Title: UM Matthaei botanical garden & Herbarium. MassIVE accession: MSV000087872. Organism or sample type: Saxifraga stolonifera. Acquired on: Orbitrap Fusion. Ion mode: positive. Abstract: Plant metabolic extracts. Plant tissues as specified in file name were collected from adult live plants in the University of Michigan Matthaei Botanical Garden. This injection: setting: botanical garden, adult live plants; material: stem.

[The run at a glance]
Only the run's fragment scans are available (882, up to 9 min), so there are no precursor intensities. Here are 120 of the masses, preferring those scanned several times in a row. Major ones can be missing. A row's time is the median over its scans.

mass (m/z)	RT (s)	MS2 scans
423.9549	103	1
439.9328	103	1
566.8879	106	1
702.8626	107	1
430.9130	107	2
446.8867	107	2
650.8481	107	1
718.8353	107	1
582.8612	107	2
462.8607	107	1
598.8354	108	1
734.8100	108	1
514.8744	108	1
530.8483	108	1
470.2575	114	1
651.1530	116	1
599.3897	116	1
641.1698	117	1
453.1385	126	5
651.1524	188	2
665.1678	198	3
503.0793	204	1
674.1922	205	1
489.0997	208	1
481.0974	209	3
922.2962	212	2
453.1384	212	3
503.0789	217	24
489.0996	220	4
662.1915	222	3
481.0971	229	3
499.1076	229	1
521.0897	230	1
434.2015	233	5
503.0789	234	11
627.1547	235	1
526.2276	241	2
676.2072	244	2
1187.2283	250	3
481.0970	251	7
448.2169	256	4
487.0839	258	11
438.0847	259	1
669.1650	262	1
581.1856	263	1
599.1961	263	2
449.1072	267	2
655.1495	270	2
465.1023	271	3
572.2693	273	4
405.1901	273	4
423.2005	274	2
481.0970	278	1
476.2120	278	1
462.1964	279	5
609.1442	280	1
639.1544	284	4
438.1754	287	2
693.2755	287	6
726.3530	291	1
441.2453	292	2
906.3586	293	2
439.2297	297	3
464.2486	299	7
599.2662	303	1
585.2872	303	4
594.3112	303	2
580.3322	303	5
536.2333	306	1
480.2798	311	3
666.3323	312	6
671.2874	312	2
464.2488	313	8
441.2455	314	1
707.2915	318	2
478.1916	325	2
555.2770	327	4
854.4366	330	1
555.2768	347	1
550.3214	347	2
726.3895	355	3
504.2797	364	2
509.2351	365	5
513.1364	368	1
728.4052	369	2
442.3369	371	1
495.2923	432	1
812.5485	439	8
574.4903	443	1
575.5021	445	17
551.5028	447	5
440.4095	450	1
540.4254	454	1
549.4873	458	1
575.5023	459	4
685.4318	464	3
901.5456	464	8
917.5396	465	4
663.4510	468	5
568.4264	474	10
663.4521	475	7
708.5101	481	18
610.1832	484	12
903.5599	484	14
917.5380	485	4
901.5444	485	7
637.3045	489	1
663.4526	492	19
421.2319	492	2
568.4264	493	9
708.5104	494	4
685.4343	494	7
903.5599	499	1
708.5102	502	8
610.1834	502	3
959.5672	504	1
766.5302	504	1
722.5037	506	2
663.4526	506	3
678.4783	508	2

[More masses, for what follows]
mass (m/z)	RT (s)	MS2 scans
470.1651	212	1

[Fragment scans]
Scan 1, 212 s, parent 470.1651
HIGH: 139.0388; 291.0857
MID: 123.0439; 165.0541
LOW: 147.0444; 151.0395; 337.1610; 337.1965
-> [M+NH4]+ of C21H24O11; a weak lead is Catechin 7-O-glucopyranoside, OCC1OC(Oc2cc(O)c3c(c2)OC(c2ccc(O)c(O)c2)C(O)C3)C(O)C(O)C1O or something close to it. Estimated probability 0.53. Class: Flavonoids.
Peak assignments: 123.0439: C7H7O2+; 139.0388: C7H7O3+; 147.0444: C9H7O2+; 151.0395: C8H7O3+; 165.0541: C9H9O3+; 291.0857: C15H15O6+
Candidates for C21H24O11 [M+NH4]+, with the chance of each: 38% Catechin 7-O-glucopyranoside, OCC1OC(Oc2cc(O)c3c(c2)OC(c2ccc(O)c(O)c2)C(O)C3)C(O)C(O)C1O; 11% Catechin 3-O-glucose, OCC1OC(OC2Cc3c(O)cc(O)cc3OC2c2ccc(O)c(O)c2)C(O)C(O)C1O; 10% Catechin-5-O-glucoside, OCC1OC(Oc2cc(O)cc3c2CC(O)C(c2ccc(O)c(O)c2)O3)C(O)C(O)C1O; 4% Catechin 3'-glucoside, OCC1OC(Oc2cc(C3Oc4cc(O)cc(O)c4CC3O)ccc2O)C(O)C(O)C1O; 4% Catechin 4'-O-glucopyranoside, OCC1OC(Oc2ccc(C3Oc4cc(O)cc(O)c4CC3O)cc2O)C(O)C(O)C1O; 33% none of these

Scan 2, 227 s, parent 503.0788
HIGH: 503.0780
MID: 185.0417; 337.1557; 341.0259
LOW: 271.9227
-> Likely formula C21H20O13 ([M+Na]+, ion C21H20NaO13+). Estimated probability 0.96.
Peak assignments: 185.0417: C6H10NaO5+; 341.0259: C15H10NaO8+; 503.0780: C21H20NaO13+ (precursor)
Candidates for C21H20O13 [M+Na]+, with the chance of each: 17% Gossypin, O=c1c(O)c(-c2ccc(O)c(O)c2)oc2c(OC3OC(CO)C(O)C(O)C3O)c(O)cc(O)c12; 13% Myricetin-3-O-galactoside, O=c1c(OC2OC(CO)C(O)C(O)C2O)c(-c2cc(O)c(O)c(O)c2)oc2cc(O)cc(O)c12; 6% Quercetagitrin, O=c1c(O)c(-c2ccc(O)c(O)c2)oc2cc(OC3OC(CO)C(O)C(O)C3O)c(O)c(O)c12; 64% none of these

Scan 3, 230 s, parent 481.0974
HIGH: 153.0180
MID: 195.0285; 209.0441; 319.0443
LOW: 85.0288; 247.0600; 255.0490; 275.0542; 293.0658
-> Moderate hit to 11-o-Galloylbergenin, COc1c(O)cc2c(c1O)C1OC(COC(=O)c3cc(O)c(O)c(O)c3)C(O)C(O)C1OC2=O; C21H20O13 as [M+H]+. The formula is firmer than the structure. (Benzenoids > Benzene and substituted derivatives).
Peak assignments: 153.0180: C7H5O4+; 209.0441: C10H9O5+; 275.0542: C14H11O6+; 293.0658: C14H13O7+; 319.0443: C15H11O8+

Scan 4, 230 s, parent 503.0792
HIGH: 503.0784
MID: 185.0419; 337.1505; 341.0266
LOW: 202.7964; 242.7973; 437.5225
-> Likely formula C21H20O13 ([M+Na]+, ion C21H20NaO13+). Estimated probability 0.95.
Peak assignments: 185.0419: C6H10NaO5+; 341.0266: C15H10NaO8+; 503.0784: C21H20NaO13+ (precursor)
Candidates for C21H20O13 [M+Na]+, with the chance of each: 17% Gossypin, O=c1c(O)c(-c2ccc(O)c(O)c2)oc2c(OC3OC(CO)C(O)C(O)C3O)c(O)cc(O)c12; 13% Myricetin-3-O-galactoside, O=c1c(OC2OC(CO)C(O)C(O)C2O)c(-c2cc(O)c(O)c(O)c2)oc2cc(O)cc(O)c12; 6% Quercetagitrin, O=c1c(O)c(-c2ccc(O)c(O)c2)oc2cc(OC3OC(CO)C(O)C(O)C3O)c(O)c(O)c12; 64% none of these

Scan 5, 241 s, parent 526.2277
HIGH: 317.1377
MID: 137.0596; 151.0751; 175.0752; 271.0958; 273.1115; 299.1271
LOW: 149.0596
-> [M+NH4]+ of C25H32O11; a weak lead is 4,7'-Epoxy-3'-methoxy-4',5,9,9'-lignanetetrol 9'-glucoside, COc1cc(C2Oc3c(O)cc(CCCO)cc3C2COC2OC(CO)C(O)C(O)C2O)ccc1O or something close to it. Estimated probability 0.52. Class: 2-arylbenzofuran flavonoids.
Peak assignments: 137.0596: C8H9O2+; 149.0596: C9H9O2+; 151.0751: C9H11O2+; 175.0752: C11H11O2+; 271.0958: C16H15O4+; 273.1115: C16H17O4+; 299.1271: C18H19O4+; 317.1377: C18H21O5+
Candidates for C25H32O11 [M+NH4]+, with the chance of each: 28% 4,7'-Epoxy-3'-methoxy-4',5,9,9'-lignanetetrol 9'-glucoside, COc1cc(C2Oc3c(O)cc(CCCO)cc3C2COC2OC(CO)C(O)C(O)C2O)ccc1O; 4% Massonianoside D, COc1cc(C2Oc3c(O)cc(CCCO)cc3C2CO)ccc1OC1OC(CO)C(O)C(O)C1O; 68% none of these

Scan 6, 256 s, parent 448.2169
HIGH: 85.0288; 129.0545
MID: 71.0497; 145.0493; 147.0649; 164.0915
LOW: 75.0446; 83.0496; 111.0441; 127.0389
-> [M+NH4]+ of C20H30O10; a weak lead is CC1OC(OC2C(O)C(CO)OC(OCCc3ccccc3)C2O)C(O)C(O)C1O or something close to it. Estimated probability 0.52. Class: Organooxygen compounds.
Peak assignments: 71.0497: C4H7O+; 75.0446: C3H7O2+; 83.0496: C5H7O+; 85.0288: C4H5O2+; 111.0441: C6H7O2+; 127.0389: C6H7O3+; 129.0545: C6H9O3+; 145.0493: C6H9O4+; 147.0649: C6H11O4+; 164.0915: C6H14NO4+

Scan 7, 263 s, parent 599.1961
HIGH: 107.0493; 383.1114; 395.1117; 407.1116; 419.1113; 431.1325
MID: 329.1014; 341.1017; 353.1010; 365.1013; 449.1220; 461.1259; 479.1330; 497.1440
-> Likely Phloretin + C-Hex, C-Hex, O=C(CCc1ccc(O)cc1)c1c(O)c(C2OC(CO)C(O)C(O)C2O)c(O)c(C2OC(CO)C(O)C(O)C2O)c1O (C27H34O15, [M+H]+). Estimated probability 0.75. Class: Linear 1,3-diarylpropanoids.
Peak assignments: 107.0493: C7H7O+ hydroxybenzyl; 329.1014: C18H17O6+; 341.1017: C19H17O6+; 419.1113: C24H19O7+; 431.1325: C22H23O9+; 449.1220: C25H21O8+; 479.1330: C26H23O9+; 497.1440: C26H25O10+
Candidates for C27H34O15 [M+H]+, with the chance of each: 75% Phloretin + C-Hex, C-Hex, O=C(CCc1ccc(O)cc1)c1c(O)c(C2OC(CO)C(O)C(O)C2O)c(O)c(C2OC(CO)C(O)C(O)C2O)c1O; 4% O=C(CCc1cc(C2OC(CO)C(O)C(O)C2O)c(O)c(C2OC(CO)C(O)C(O)C2O)c1)c1c(O)cc(O)cc1O; 21% none of these

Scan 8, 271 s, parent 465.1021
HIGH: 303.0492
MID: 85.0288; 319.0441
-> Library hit: Hyperoside; C21H20O12; [M+H]+; OC1C(O)C(CO)OC(Oc2c(-c3ccc(O)c(O)c3)oc3cc(O)cc(O)c3c2=O)C1O. Could also be Spiraeoside (O=c1c(O)c(-c2ccc(OC3OC(CO)C(O)C(O)C3O)c(O)c2)oc2cc(O)cc(O)c12). Class: Phenylpropanoids and polyketides / Flavonoids.
Peak assignments: 85.0288: C4H5O2+; 303.0492: C15H11O7+

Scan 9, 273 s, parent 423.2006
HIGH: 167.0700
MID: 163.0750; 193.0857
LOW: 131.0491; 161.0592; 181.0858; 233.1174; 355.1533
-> [M+H]+ of C22H30O8; best candidate, uncertain: 5,5'-Dimethoxysecoisolariciresinol, COc1cc(CC(CO)C(CO)Cc2cc(OC)c(O)c(OC)c2)cc(OC)c1O. Estimated probability 0.55. Class: Dibenzylbutane lignans.
Peak assignments: 131.0491: C9H7O+; 161.0592: C10H9O2+; 163.0750: C10H11O2+; 167.0700: C9H11O3+; 181.0858: C10H13O3+; 193.0857: C11H13O3+; 233.1174: C14H17O3+; 355.1533: C21H23O5+
Candidates for C22H30O8 [M+H]+, with the chance of each: 55% 5,5'-Dimethoxysecoisolariciresinol, COc1cc(CC(CO)C(CO)Cc2cc(OC)c(O)c(OC)c2)cc(OC)c1O; 4% COc1cc(CC(O)C(O)CC(O)CCc2cc(OC)c(O)c(OC)c2)ccc1O; 41% none of these

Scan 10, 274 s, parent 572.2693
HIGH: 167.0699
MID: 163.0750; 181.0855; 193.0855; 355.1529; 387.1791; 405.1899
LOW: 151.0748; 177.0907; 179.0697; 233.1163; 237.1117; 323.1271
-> [M+NH4]+ of C27H38O12; a weak lead is Ssioriside, COc1cc(CC(CO)C(COC2OCC(O)C(O)C2O)Cc2cc(OC)c(O)c(OC)c2)cc(OC)c1O or something close to it. Estimated probability 0.69. Class: Lignan glycosides.
Peak assignments: 151.0748: C9H11O2+; 163.0750: C10H11O2+; 167.0699: C9H11O3+; 177.0907: C11H13O2+; 179.0697: C10H11O3+; 181.0855: C10H13O3+; 193.0855: C11H13O3+; 233.1163: C14H17O3+; 237.1117: C13H17O4+; 405.1899: C22H29O7+

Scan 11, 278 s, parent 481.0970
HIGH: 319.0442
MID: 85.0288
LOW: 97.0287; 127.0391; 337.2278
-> Myricetin-3-O-galactoside, C21H20O13, [M+H]+, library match (level 2). SMILES O=c1c(OC2OC(CO)C(O)C(O)C2O)c(-c2cc(O)c(O)c(O)c2)oc2cc(O)cc(O)c12 Regioisomers cannot be ruled out by MS2. (Phenylpropanoids and polyketides / Flavonoids).
Peak assignments: 85.0288: C4H5O2+; 97.0287: C5H5O2+; 127.0391: C6H7O3+; 319.0442: C15H11O8+

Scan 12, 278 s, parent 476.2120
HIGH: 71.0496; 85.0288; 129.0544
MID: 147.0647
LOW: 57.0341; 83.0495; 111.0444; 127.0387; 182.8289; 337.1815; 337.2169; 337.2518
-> [M+NH4]+ of C21H30O11; a weak lead is C=CCc1ccc(OC2OC(COC3OC(C)C(O)C(O)C3O)C(O)C(O)C2O)c(O)c1 or something close to it. Estimated probability 0.53. Class: Organooxygen compounds.
Peak assignments: 57.0341: C3H5O+; 71.0496: C4H7O+; 83.0495: C5H7O+; 85.0288: C4H5O2+; 111.0444: C6H7O2+; 127.0387: C6H7O3+; 129.0544: C6H9O3+; 147.0647: C6H11O4+
Candidates for C21H30O11 [M+NH4]+, with the chance of each: 11% C=CCc1ccc(OC2OC(COC3OC(C)C(O)C(O)C3O)C(O)C(O)C2O)c(O)c1; 7% C=CCc1ccc(O)c(OC2OC(COC3OC(C)C(O)C(O)C3O)C(O)C(O)C2O)c1; 82% none of these

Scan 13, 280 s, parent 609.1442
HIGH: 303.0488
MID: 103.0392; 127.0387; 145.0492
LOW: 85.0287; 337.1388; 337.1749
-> [M+H]+ of C27H28O16; a weak lead is CC(O)(CC(=O)O)CC(=O)OCC1OC(Oc2c(-c3ccc(O)c(O)c3)oc3cc(O)cc(O)c3c2=O)C(O)C(O)C1O or something close to it. Estimated probability 0.52.
Peak assignments: 85.0287: C4H5O2+; 103.0392: C4H7O3+; 127.0387: C6H7O3+; 145.0492: C6H9O4+; 303.0488: C15H11O7+
Candidates for C27H28O16 [M+H]+, with the chance of each: 34% CC(O)(CC(=O)O)CC(=O)OCC1OC(Oc2c(-c3ccc(O)c(O)c3)oc3cc(O)cc(O)c3c2=O)C(O)C(O)C1O; 66% none of these

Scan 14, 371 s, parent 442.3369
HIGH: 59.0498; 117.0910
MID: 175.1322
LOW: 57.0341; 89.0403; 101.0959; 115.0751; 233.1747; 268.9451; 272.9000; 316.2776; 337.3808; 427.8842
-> Likely PPG (7), CC(O)COC(C)COC(C)COC(C)COC(C)COC(C)COC(C)CO (C21H44O8, [M+NH4]+). Estimated probability 0.85. Class: Organooxygen compounds.
Peak assignments: 57.0341: C3H5O+; 59.0498: C3H7O+; 101.0959: C6H13O+; 115.0751: C6H11O2+; 117.0910: C6H13O2+; 175.1322: C9H19O3+; 233.1747: C12H25O4+
Candidates for C21H44O8 [M+NH4]+, with the chance of each: 85% PPG (7), CC(O)COC(C)COC(C)COC(C)COC(C)COC(C)COC(C)CO; 3% CC(O)COCC(C)OCC(C)OCC(C)OCC(C)OCC(C)OCC(C)O; 12% none of these

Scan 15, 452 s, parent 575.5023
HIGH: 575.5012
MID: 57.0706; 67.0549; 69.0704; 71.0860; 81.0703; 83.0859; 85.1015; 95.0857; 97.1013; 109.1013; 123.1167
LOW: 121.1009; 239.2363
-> Likely formula C37H68O5 ([M+H-H2O]+, ion C37H67O4+). Estimated probability 0.95. Class: Glycerolipids.
Peak assignments: 57.0706: C4H9+; 67.0549: C5H7+; 69.0704: C5H9+; 71.0860: C5H11+; 81.0703: C6H9+; 83.0859: C6H11+; 85.1015: C6H13+; 95.0857: C7H11+; 97.1013: C7H13+; 109.1013: C8H13+; 121.1009: C9H13+; 123.1167: C9H15+; 239.2363: C16H31O+; 575.5012: C37H67O4+ (precursor)

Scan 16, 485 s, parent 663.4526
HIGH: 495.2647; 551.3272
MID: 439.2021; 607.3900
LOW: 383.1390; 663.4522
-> Putatively Tris(2,4-di-tert-butylphenyl)phosphate (C42H63O4P, [M+H]+): CC(C)(C)c1ccc(OP(=O)(Oc2ccc(C(C)(C)C)cc2C(C)(C)C)Oc2ccc(C(C)(C)C)cc2C(C)(C)C)c(C(C)(C)C)c1 No standard was run, so an isomer is possible. Belongs to Organic acids and derivatives / Organic phosphoric acids and derivatives.
Peak assignments: 383.1390: C22H24O4P+; 439.2021: C26H32O4P+; 495.2647: C30H40O4P+; 551.3272: C34H48O4P+; 607.3900: C38H56O4P+ (loss of C4H8); 663.4522: C42H64O4P+ (precursor)

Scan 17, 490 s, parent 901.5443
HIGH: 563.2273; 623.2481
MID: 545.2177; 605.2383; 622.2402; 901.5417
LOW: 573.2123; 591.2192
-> [M+H]+ of C55H72N4O7; a weak lead is C=CC1=C(C)C2=NC1=CC1=NC(=C(CC)C1=CO)C=c1[nH]c3c(c1C)C(=O)C(O)(C(=O)OC)C=3C1=NC(=C2)C(C)C1CCC(=O)OCC=C(C)CCCC(C)CCCC(C)CCCC(C)C or something close to it. Estimated probability 0.51.
Peak assignments: 545.2177: C33H29N4O4+; 563.2273: C33H31N4O5+; 573.2123: C34H29N4O5+; 605.2383: C35H33N4O6+; 622.2402: C35H34N4O7+•; 623.2481: C35H35N4O7+; 901.5417: C55H73N4O7+ (precursor)

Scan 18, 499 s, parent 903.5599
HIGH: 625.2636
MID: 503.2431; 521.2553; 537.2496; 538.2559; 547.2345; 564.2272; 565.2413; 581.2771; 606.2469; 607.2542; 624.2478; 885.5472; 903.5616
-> [M+H]+ of C55H74N4O7; a weak lead is C=Cc1c(C)c2cc3nc(c4c5nc(cc6[nH]c(cc1[nH]2)c(C)c6CC)C(C)=C5C(=O)OC4(O)C(=O)OC)C(CCC(=O)OCC=C(C)CCCC(C)CCCC(C)CCCC(C)C)C3C or something close to it. Estimated probability 0.62. Class: Tetrapyrroles and derivatives.
Peak assignments: 537.2496: C32H33N4O4+; 538.2559: C29H36N3O7+; 547.2345: C33H31N4O4+; 564.2272: C34H32N2O6+•; 581.2771: C34H37N4O5+; 606.2469: C37H36NO7+; 607.2542: C35H35N4O6+; 625.2636: C35H37N4O7+; 903.5616: C55H75N4O7+ (precursor)

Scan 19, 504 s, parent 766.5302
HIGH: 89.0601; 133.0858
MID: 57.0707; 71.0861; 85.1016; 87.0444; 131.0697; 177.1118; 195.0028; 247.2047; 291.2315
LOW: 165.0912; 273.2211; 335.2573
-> [M+NH4]+ of C39H72O13; a weak lead is CCCCCCCCCc1ccc(OCCOCCOCCOCCOCCOCCOCCOCCOCCOCCOCCOCCO)cc1 or something close to it. Estimated probability 0.52.
Peak assignments: 57.0707: C4H9+; 71.0861: C5H11+; 85.1016: C6H13+; 87.0444: C4H7O2+; 89.0601: C4H9O2+; 131.0697: C6H11O3+; 133.0858: C6H13O3+; 165.0912: C10H13O2+; 177.1118: C8H17O4+; 247.2047: C17H27O+; 273.2211: C19H29O+; 291.2315: C19H31O2+; 335.2573: C21H35O3+
Candidates for C39H72O13 [M+NH4]+, with the chance of each: 33% CCCCCCCCCc1ccc(OCCOCCOCCOCCOCCOCCOCCOCCOCCOCCOCCOCCO)cc1; 4% CCCCCCC(C)(C)c1ccc(OCCOCCOCCOCCOCCOCCOCCOCCOCCOCCOCCOCCO)cc1; 63% none of these

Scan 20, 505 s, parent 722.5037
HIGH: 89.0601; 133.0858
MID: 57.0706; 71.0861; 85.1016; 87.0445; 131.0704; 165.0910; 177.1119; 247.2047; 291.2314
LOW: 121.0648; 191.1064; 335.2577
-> [M+NH4]+ of C37H68O12; a weak lead is CCCCCCCCCc1ccc(OCCOCCOCCOCCOCCOCCOCCOCCOCCOCCOCCO)cc1 or something close to it. Estimated probability 0.52. Class: Phenol ethers.
Peak assignments: 57.0706: C4H9+; 71.0861: C5H11+; 85.1016: C6H13+; 87.0445: C4H7O2+; 89.0601: C4H9O2+; 121.0648: C8H9O+; 131.0704: C6H11O3+; 133.0858: C6H13O3+; 165.0910: C10H13O2+; 177.1119: C8H17O4+; 191.1064: C12H15O2+; 247.2047: C17H27O+; 291.2314: C19H31O2+; 335.2577: C21H35O3+
Candidates for C37H68O12 [M+NH4]+, with the chance of each: 37% CCCCCCCCCc1ccc(OCCOCCOCCOCCOCCOCCOCCOCCOCCOCCOCCO)cc1; 11% CCCCCCC(C)(C)c1ccc(OCCOCCOCCOCCOCCOCCOCCOCCOCCOCCOCCO)cc1; 6% CCC(C)CCC(CC)c1ccc(OCCOCCOCCOCCOCCOCCOCCOCCOCCOCCOCCO)cc1; 46% none of these

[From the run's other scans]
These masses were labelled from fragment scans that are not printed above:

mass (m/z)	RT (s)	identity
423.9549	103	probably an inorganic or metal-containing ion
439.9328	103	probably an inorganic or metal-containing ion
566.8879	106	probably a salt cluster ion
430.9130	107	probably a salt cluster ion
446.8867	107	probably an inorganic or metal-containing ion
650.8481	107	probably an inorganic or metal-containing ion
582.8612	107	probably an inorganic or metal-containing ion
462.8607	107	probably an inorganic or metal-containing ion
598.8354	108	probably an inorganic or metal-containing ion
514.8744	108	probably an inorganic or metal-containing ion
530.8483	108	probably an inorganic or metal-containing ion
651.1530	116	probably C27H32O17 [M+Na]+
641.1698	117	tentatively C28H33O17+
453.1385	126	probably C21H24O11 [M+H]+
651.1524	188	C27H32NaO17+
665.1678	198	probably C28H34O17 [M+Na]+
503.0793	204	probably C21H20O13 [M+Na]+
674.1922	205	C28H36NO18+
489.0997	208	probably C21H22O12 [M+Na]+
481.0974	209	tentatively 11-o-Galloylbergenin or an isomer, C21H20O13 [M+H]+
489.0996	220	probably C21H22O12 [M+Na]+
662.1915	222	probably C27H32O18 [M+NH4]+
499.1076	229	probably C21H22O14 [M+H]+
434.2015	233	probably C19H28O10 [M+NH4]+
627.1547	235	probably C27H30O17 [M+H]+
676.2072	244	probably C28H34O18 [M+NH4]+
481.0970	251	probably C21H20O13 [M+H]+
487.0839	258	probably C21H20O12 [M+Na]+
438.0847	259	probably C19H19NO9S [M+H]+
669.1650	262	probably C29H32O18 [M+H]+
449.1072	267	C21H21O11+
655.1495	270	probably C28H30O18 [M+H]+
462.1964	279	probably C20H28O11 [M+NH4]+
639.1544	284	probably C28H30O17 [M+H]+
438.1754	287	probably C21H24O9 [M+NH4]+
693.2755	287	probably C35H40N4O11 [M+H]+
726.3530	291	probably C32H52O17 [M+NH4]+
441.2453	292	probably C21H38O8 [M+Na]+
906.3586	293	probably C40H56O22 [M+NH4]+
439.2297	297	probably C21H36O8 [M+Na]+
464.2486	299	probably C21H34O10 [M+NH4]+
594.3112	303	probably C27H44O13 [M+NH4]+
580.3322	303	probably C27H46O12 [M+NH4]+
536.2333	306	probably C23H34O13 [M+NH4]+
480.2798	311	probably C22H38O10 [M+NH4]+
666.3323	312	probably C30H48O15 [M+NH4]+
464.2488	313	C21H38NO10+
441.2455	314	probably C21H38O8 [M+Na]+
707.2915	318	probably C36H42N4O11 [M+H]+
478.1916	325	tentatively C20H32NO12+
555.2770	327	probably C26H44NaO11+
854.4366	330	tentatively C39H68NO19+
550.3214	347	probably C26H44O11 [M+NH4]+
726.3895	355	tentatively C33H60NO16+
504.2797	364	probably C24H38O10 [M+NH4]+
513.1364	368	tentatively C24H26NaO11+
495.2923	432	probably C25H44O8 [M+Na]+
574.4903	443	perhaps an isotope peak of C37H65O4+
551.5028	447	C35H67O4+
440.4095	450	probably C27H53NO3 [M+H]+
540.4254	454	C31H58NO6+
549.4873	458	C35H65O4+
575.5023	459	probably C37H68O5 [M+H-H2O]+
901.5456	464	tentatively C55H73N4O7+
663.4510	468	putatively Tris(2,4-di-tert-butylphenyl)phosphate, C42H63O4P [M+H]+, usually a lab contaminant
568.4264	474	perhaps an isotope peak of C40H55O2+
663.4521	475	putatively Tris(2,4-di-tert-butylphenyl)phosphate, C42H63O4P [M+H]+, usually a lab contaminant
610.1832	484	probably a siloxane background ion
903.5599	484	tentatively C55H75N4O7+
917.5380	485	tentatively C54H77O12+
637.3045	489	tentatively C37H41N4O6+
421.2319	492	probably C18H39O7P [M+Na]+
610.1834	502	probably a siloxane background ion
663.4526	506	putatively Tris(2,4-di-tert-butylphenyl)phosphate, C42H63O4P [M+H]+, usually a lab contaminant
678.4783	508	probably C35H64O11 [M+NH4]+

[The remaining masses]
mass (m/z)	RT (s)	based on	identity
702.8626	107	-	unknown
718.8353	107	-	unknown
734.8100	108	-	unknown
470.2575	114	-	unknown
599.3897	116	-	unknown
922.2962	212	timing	probably [2M+NH4]+ of the molecule that gives 470.1651 (tentatively Catechin 7-O-glucopyranoside or an isomer)
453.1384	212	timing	probably [M+H]+ of the molecule that gives 470.1651 (tentatively Catechin 7-O-glucopyranoside or an isomer)
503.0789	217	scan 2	probably C21H20O13 [M+Na]+
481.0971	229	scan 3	tentatively 11-o-Galloylbergenin or an isomer, C21H20O13 [M+H]+
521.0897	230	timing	probably [M+Na]+ of the molecule that gives 499.1076 (C21H22O14)
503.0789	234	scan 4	probably C21H20O13 [M+Na]+
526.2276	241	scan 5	tentatively 4,7'-Epoxy-3'-methoxy-4',5,9,9'-lignanetetrol 9'-glucoside or an isomer, C25H32O11 [M+NH4]+
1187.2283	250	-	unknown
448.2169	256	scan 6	tentatively CC1OC(OC2C(O)C(CO)OC(OCCc3ccccc3)C2O)C(O)C(O)C1O or an isomer, C20H30O10 [M+NH4]+
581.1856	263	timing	probably [M+H-H2O]+ of the molecule that gives 599.1961 (likely Phloretin + C-Hex, C-Hex)
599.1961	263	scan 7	likely Phloretin + C-Hex, C-Hex, C27H34O15 [M+H]+
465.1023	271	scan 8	putatively Hyperoside or an isomer, C21H20O12 [M+H]+
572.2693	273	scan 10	tentatively Ssioriside or an isomer, C27H38O12 [M+NH4]+
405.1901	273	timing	probably [M+H-H2O]+ of the molecule that gives 423.2005 (tentatively 5,5'-Dimethoxysecoisolariciresinol)
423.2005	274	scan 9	tentatively 5,5'-Dimethoxysecoisolariciresinol, C22H30O8 [M+H]+
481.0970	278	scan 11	putatively Myricetin-3-O-galactoside or an isomer, C21H20O13 [M+H]+
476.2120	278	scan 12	tentatively C=CCc1ccc(OC2OC(COC3OC(C)C(O)C(O)C3O)C(O)C(O)C2O)c(O)c1 or an isomer, C21H30O11 [M+NH4]+
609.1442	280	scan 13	tentatively CC(O)(CC(=O)O)CC(=O)OCC1OC(Oc2c(-c3ccc(O)c(O)c3)oc3cc(O)cc(O)c3c2=O)C(O)C(O)C1O or an isomer, C27H28O16 [M+H]+
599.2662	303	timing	probably [M+Na]+ of the molecule that gives 594.3112 (C27H44O13)
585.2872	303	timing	probably [M+Na]+ of the molecule that gives 580.3322 (C27H46O12)
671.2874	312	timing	probably [M+Na]+ of the molecule that gives 666.3323 (C30H48O15)
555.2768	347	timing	probably [M+Na]+ of the molecule that gives 550.3214 (C26H44O11)
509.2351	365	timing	probably [M+Na]+ of the molecule that gives 504.2797 (C24H38O10)
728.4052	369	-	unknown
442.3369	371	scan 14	likely PPG (7), C21H44O8 [M+NH4]+, usually a lab contaminant
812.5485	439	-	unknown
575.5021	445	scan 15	probably C37H68O5 [M+H-H2O]+
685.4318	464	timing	probably [M+Na]+ of the molecule that gives 663.4510 (putatively Tris(2,4-di-tert-butylphenyl)phosphate), usually a lab contaminant
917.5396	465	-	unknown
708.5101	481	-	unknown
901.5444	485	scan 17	tentatively C=CC1=C(C)C2=NC1=CC1=NC(=C(CC)C1=CO)C=c1[nH]c3c(c1C)C(=O)C(O)(C(=O)OC)C=3C1=NC(=C2)C(C)C1CCC(=O)OCC=C(C)CCCC(C)CCCC(C)CCCC(C)C or an isomer, C55H72N4O7 [M+H]+
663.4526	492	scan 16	putatively Tris(2,4-di-tert-butylphenyl)phosphate, C42H63O4P [M+H]+, usually a lab contaminant
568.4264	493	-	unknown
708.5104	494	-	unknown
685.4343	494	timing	probably [M+Na]+ of the molecule that gives 663.4526 (putatively Tris(2,4-di-tert-butylphenyl)phosphate), usually a lab contaminant
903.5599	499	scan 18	tentatively C=Cc1c(C)c2cc3nc(c4c5nc(cc6[nH]c(cc1[nH]2)c(C)c6CC)C(C)=C5C(=O)OC4(O)C(=O)OC)C(CCC(=O)OCC=C(C)CCCC(C)CCCC(C)CCCC(C)C)C3C or an isomer, C55H74N4O7 [M+H]+
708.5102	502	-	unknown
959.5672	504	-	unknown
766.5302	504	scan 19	tentatively CCCCCCCCCc1ccc(OCCOCCOCCOCCOCCOCCOCCOCCOCCOCCOCCOCCO)cc1 or an isomer, C39H72O13 [M+NH4]+, usually a lab contaminant
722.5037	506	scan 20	tentatively CCCCCCCCCc1ccc(OCCOCCOCCOCCOCCOCCOCCOCCOCCOCCOCCO)cc1 or an isomer, C37H68O12 [M+NH4]+, usually a lab contaminant
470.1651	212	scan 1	tentatively Catechin 7-O-glucopyranoside or an isomer, C21H24O11 [M+NH4]+

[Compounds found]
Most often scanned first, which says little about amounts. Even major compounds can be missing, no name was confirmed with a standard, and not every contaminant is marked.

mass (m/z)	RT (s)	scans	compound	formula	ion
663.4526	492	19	putatively Tris(2,4-di-tert-butylphenyl)phosphate, usually a lab contaminant	C42H63O4P	[M+H]+
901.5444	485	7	tentatively C=CC1=C(C)C2=NC1=CC1=NC(=C(CC)C1=CO)C=c1[nH]c3c(c1C)C(=O)C(O)(C(=O)OC)C=3C1=NC(=C2)C(C)C1CCC(=O)OCC=C(C)CCCC(C)CCCC(C)CCCC(C)C or an isomer	C55H72N4O7	[M+H]+
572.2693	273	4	tentatively Ssioriside or an isomer	C27H38O12	[M+NH4]+
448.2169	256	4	tentatively CC1OC(OC2C(O)C(CO)OC(OCCc3ccccc3)C2O)C(O)C(O)C1O or an isomer	C20H30O10	[M+NH4]+
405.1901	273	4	tentatively 5,5'-Dimethoxysecoisolariciresinol	C22H30O8	probably [M+H-H2O]+
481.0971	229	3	tentatively 11-o-Galloylbergenin or an isomer	C21H20O13	[M+H]+
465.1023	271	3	putatively Hyperoside or an isomer	C21H20O12	[M+H]+
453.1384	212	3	tentatively Catechin 7-O-glucopyranoside or an isomer	C21H24O11	probably [M+H]+
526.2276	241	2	tentatively 4,7'-Epoxy-3'-methoxy-4',5,9,9'-lignanetetrol 9'-glucoside or an isomer	C25H32O11	[M+NH4]+
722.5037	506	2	tentatively CCCCCCCCCc1ccc(OCCOCCOCCOCCOCCOCCOCCOCCOCCOCCOCCO)cc1 or an isomer, usually a lab contaminant	C37H68O12	[M+NH4]+
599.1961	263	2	likely Phloretin + C-Hex, C-Hex	C27H34O15	[M+H]+
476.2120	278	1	tentatively C=CCc1ccc(OC2OC(COC3OC(C)C(O)C(O)C3O)C(O)C(O)C2O)c(O)c1 or an isomer	C21H30O11	[M+NH4]+
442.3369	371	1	likely PPG (7), usually a lab contaminant	C21H44O8	[M+NH4]+
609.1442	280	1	tentatively CC(O)(CC(=O)O)CC(=O)OCC1OC(Oc2c(-c3ccc(O)c(O)c3)oc3cc(O)cc(O)c3c2=O)C(O)C(O)C1O or an isomer	C27H28O16	[M+H]+
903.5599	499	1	tentatively C=Cc1c(C)c2cc3nc(c4c5nc(cc6[nH]c(cc1[nH]2)c(C)c6CC)C(C)=C5C(=O)OC4(O)C(=O)OC)C(CCC(=O)OCC=C(C)CCCC(C)CCCC(C)CCCC(C)C)C3C or an isomer	C55H74N4O7	[M+H]+
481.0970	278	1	putatively Myricetin-3-O-galactoside or an isomer	C21H20O13	[M+H]+
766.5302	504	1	tentatively CCCCCCCCCc1ccc(OCCOCCOCCOCCOCCOCCOCCOCCOCCOCCOCCOCCO)cc1 or an isomer, usually a lab contaminant	C39H72O13	[M+NH4]+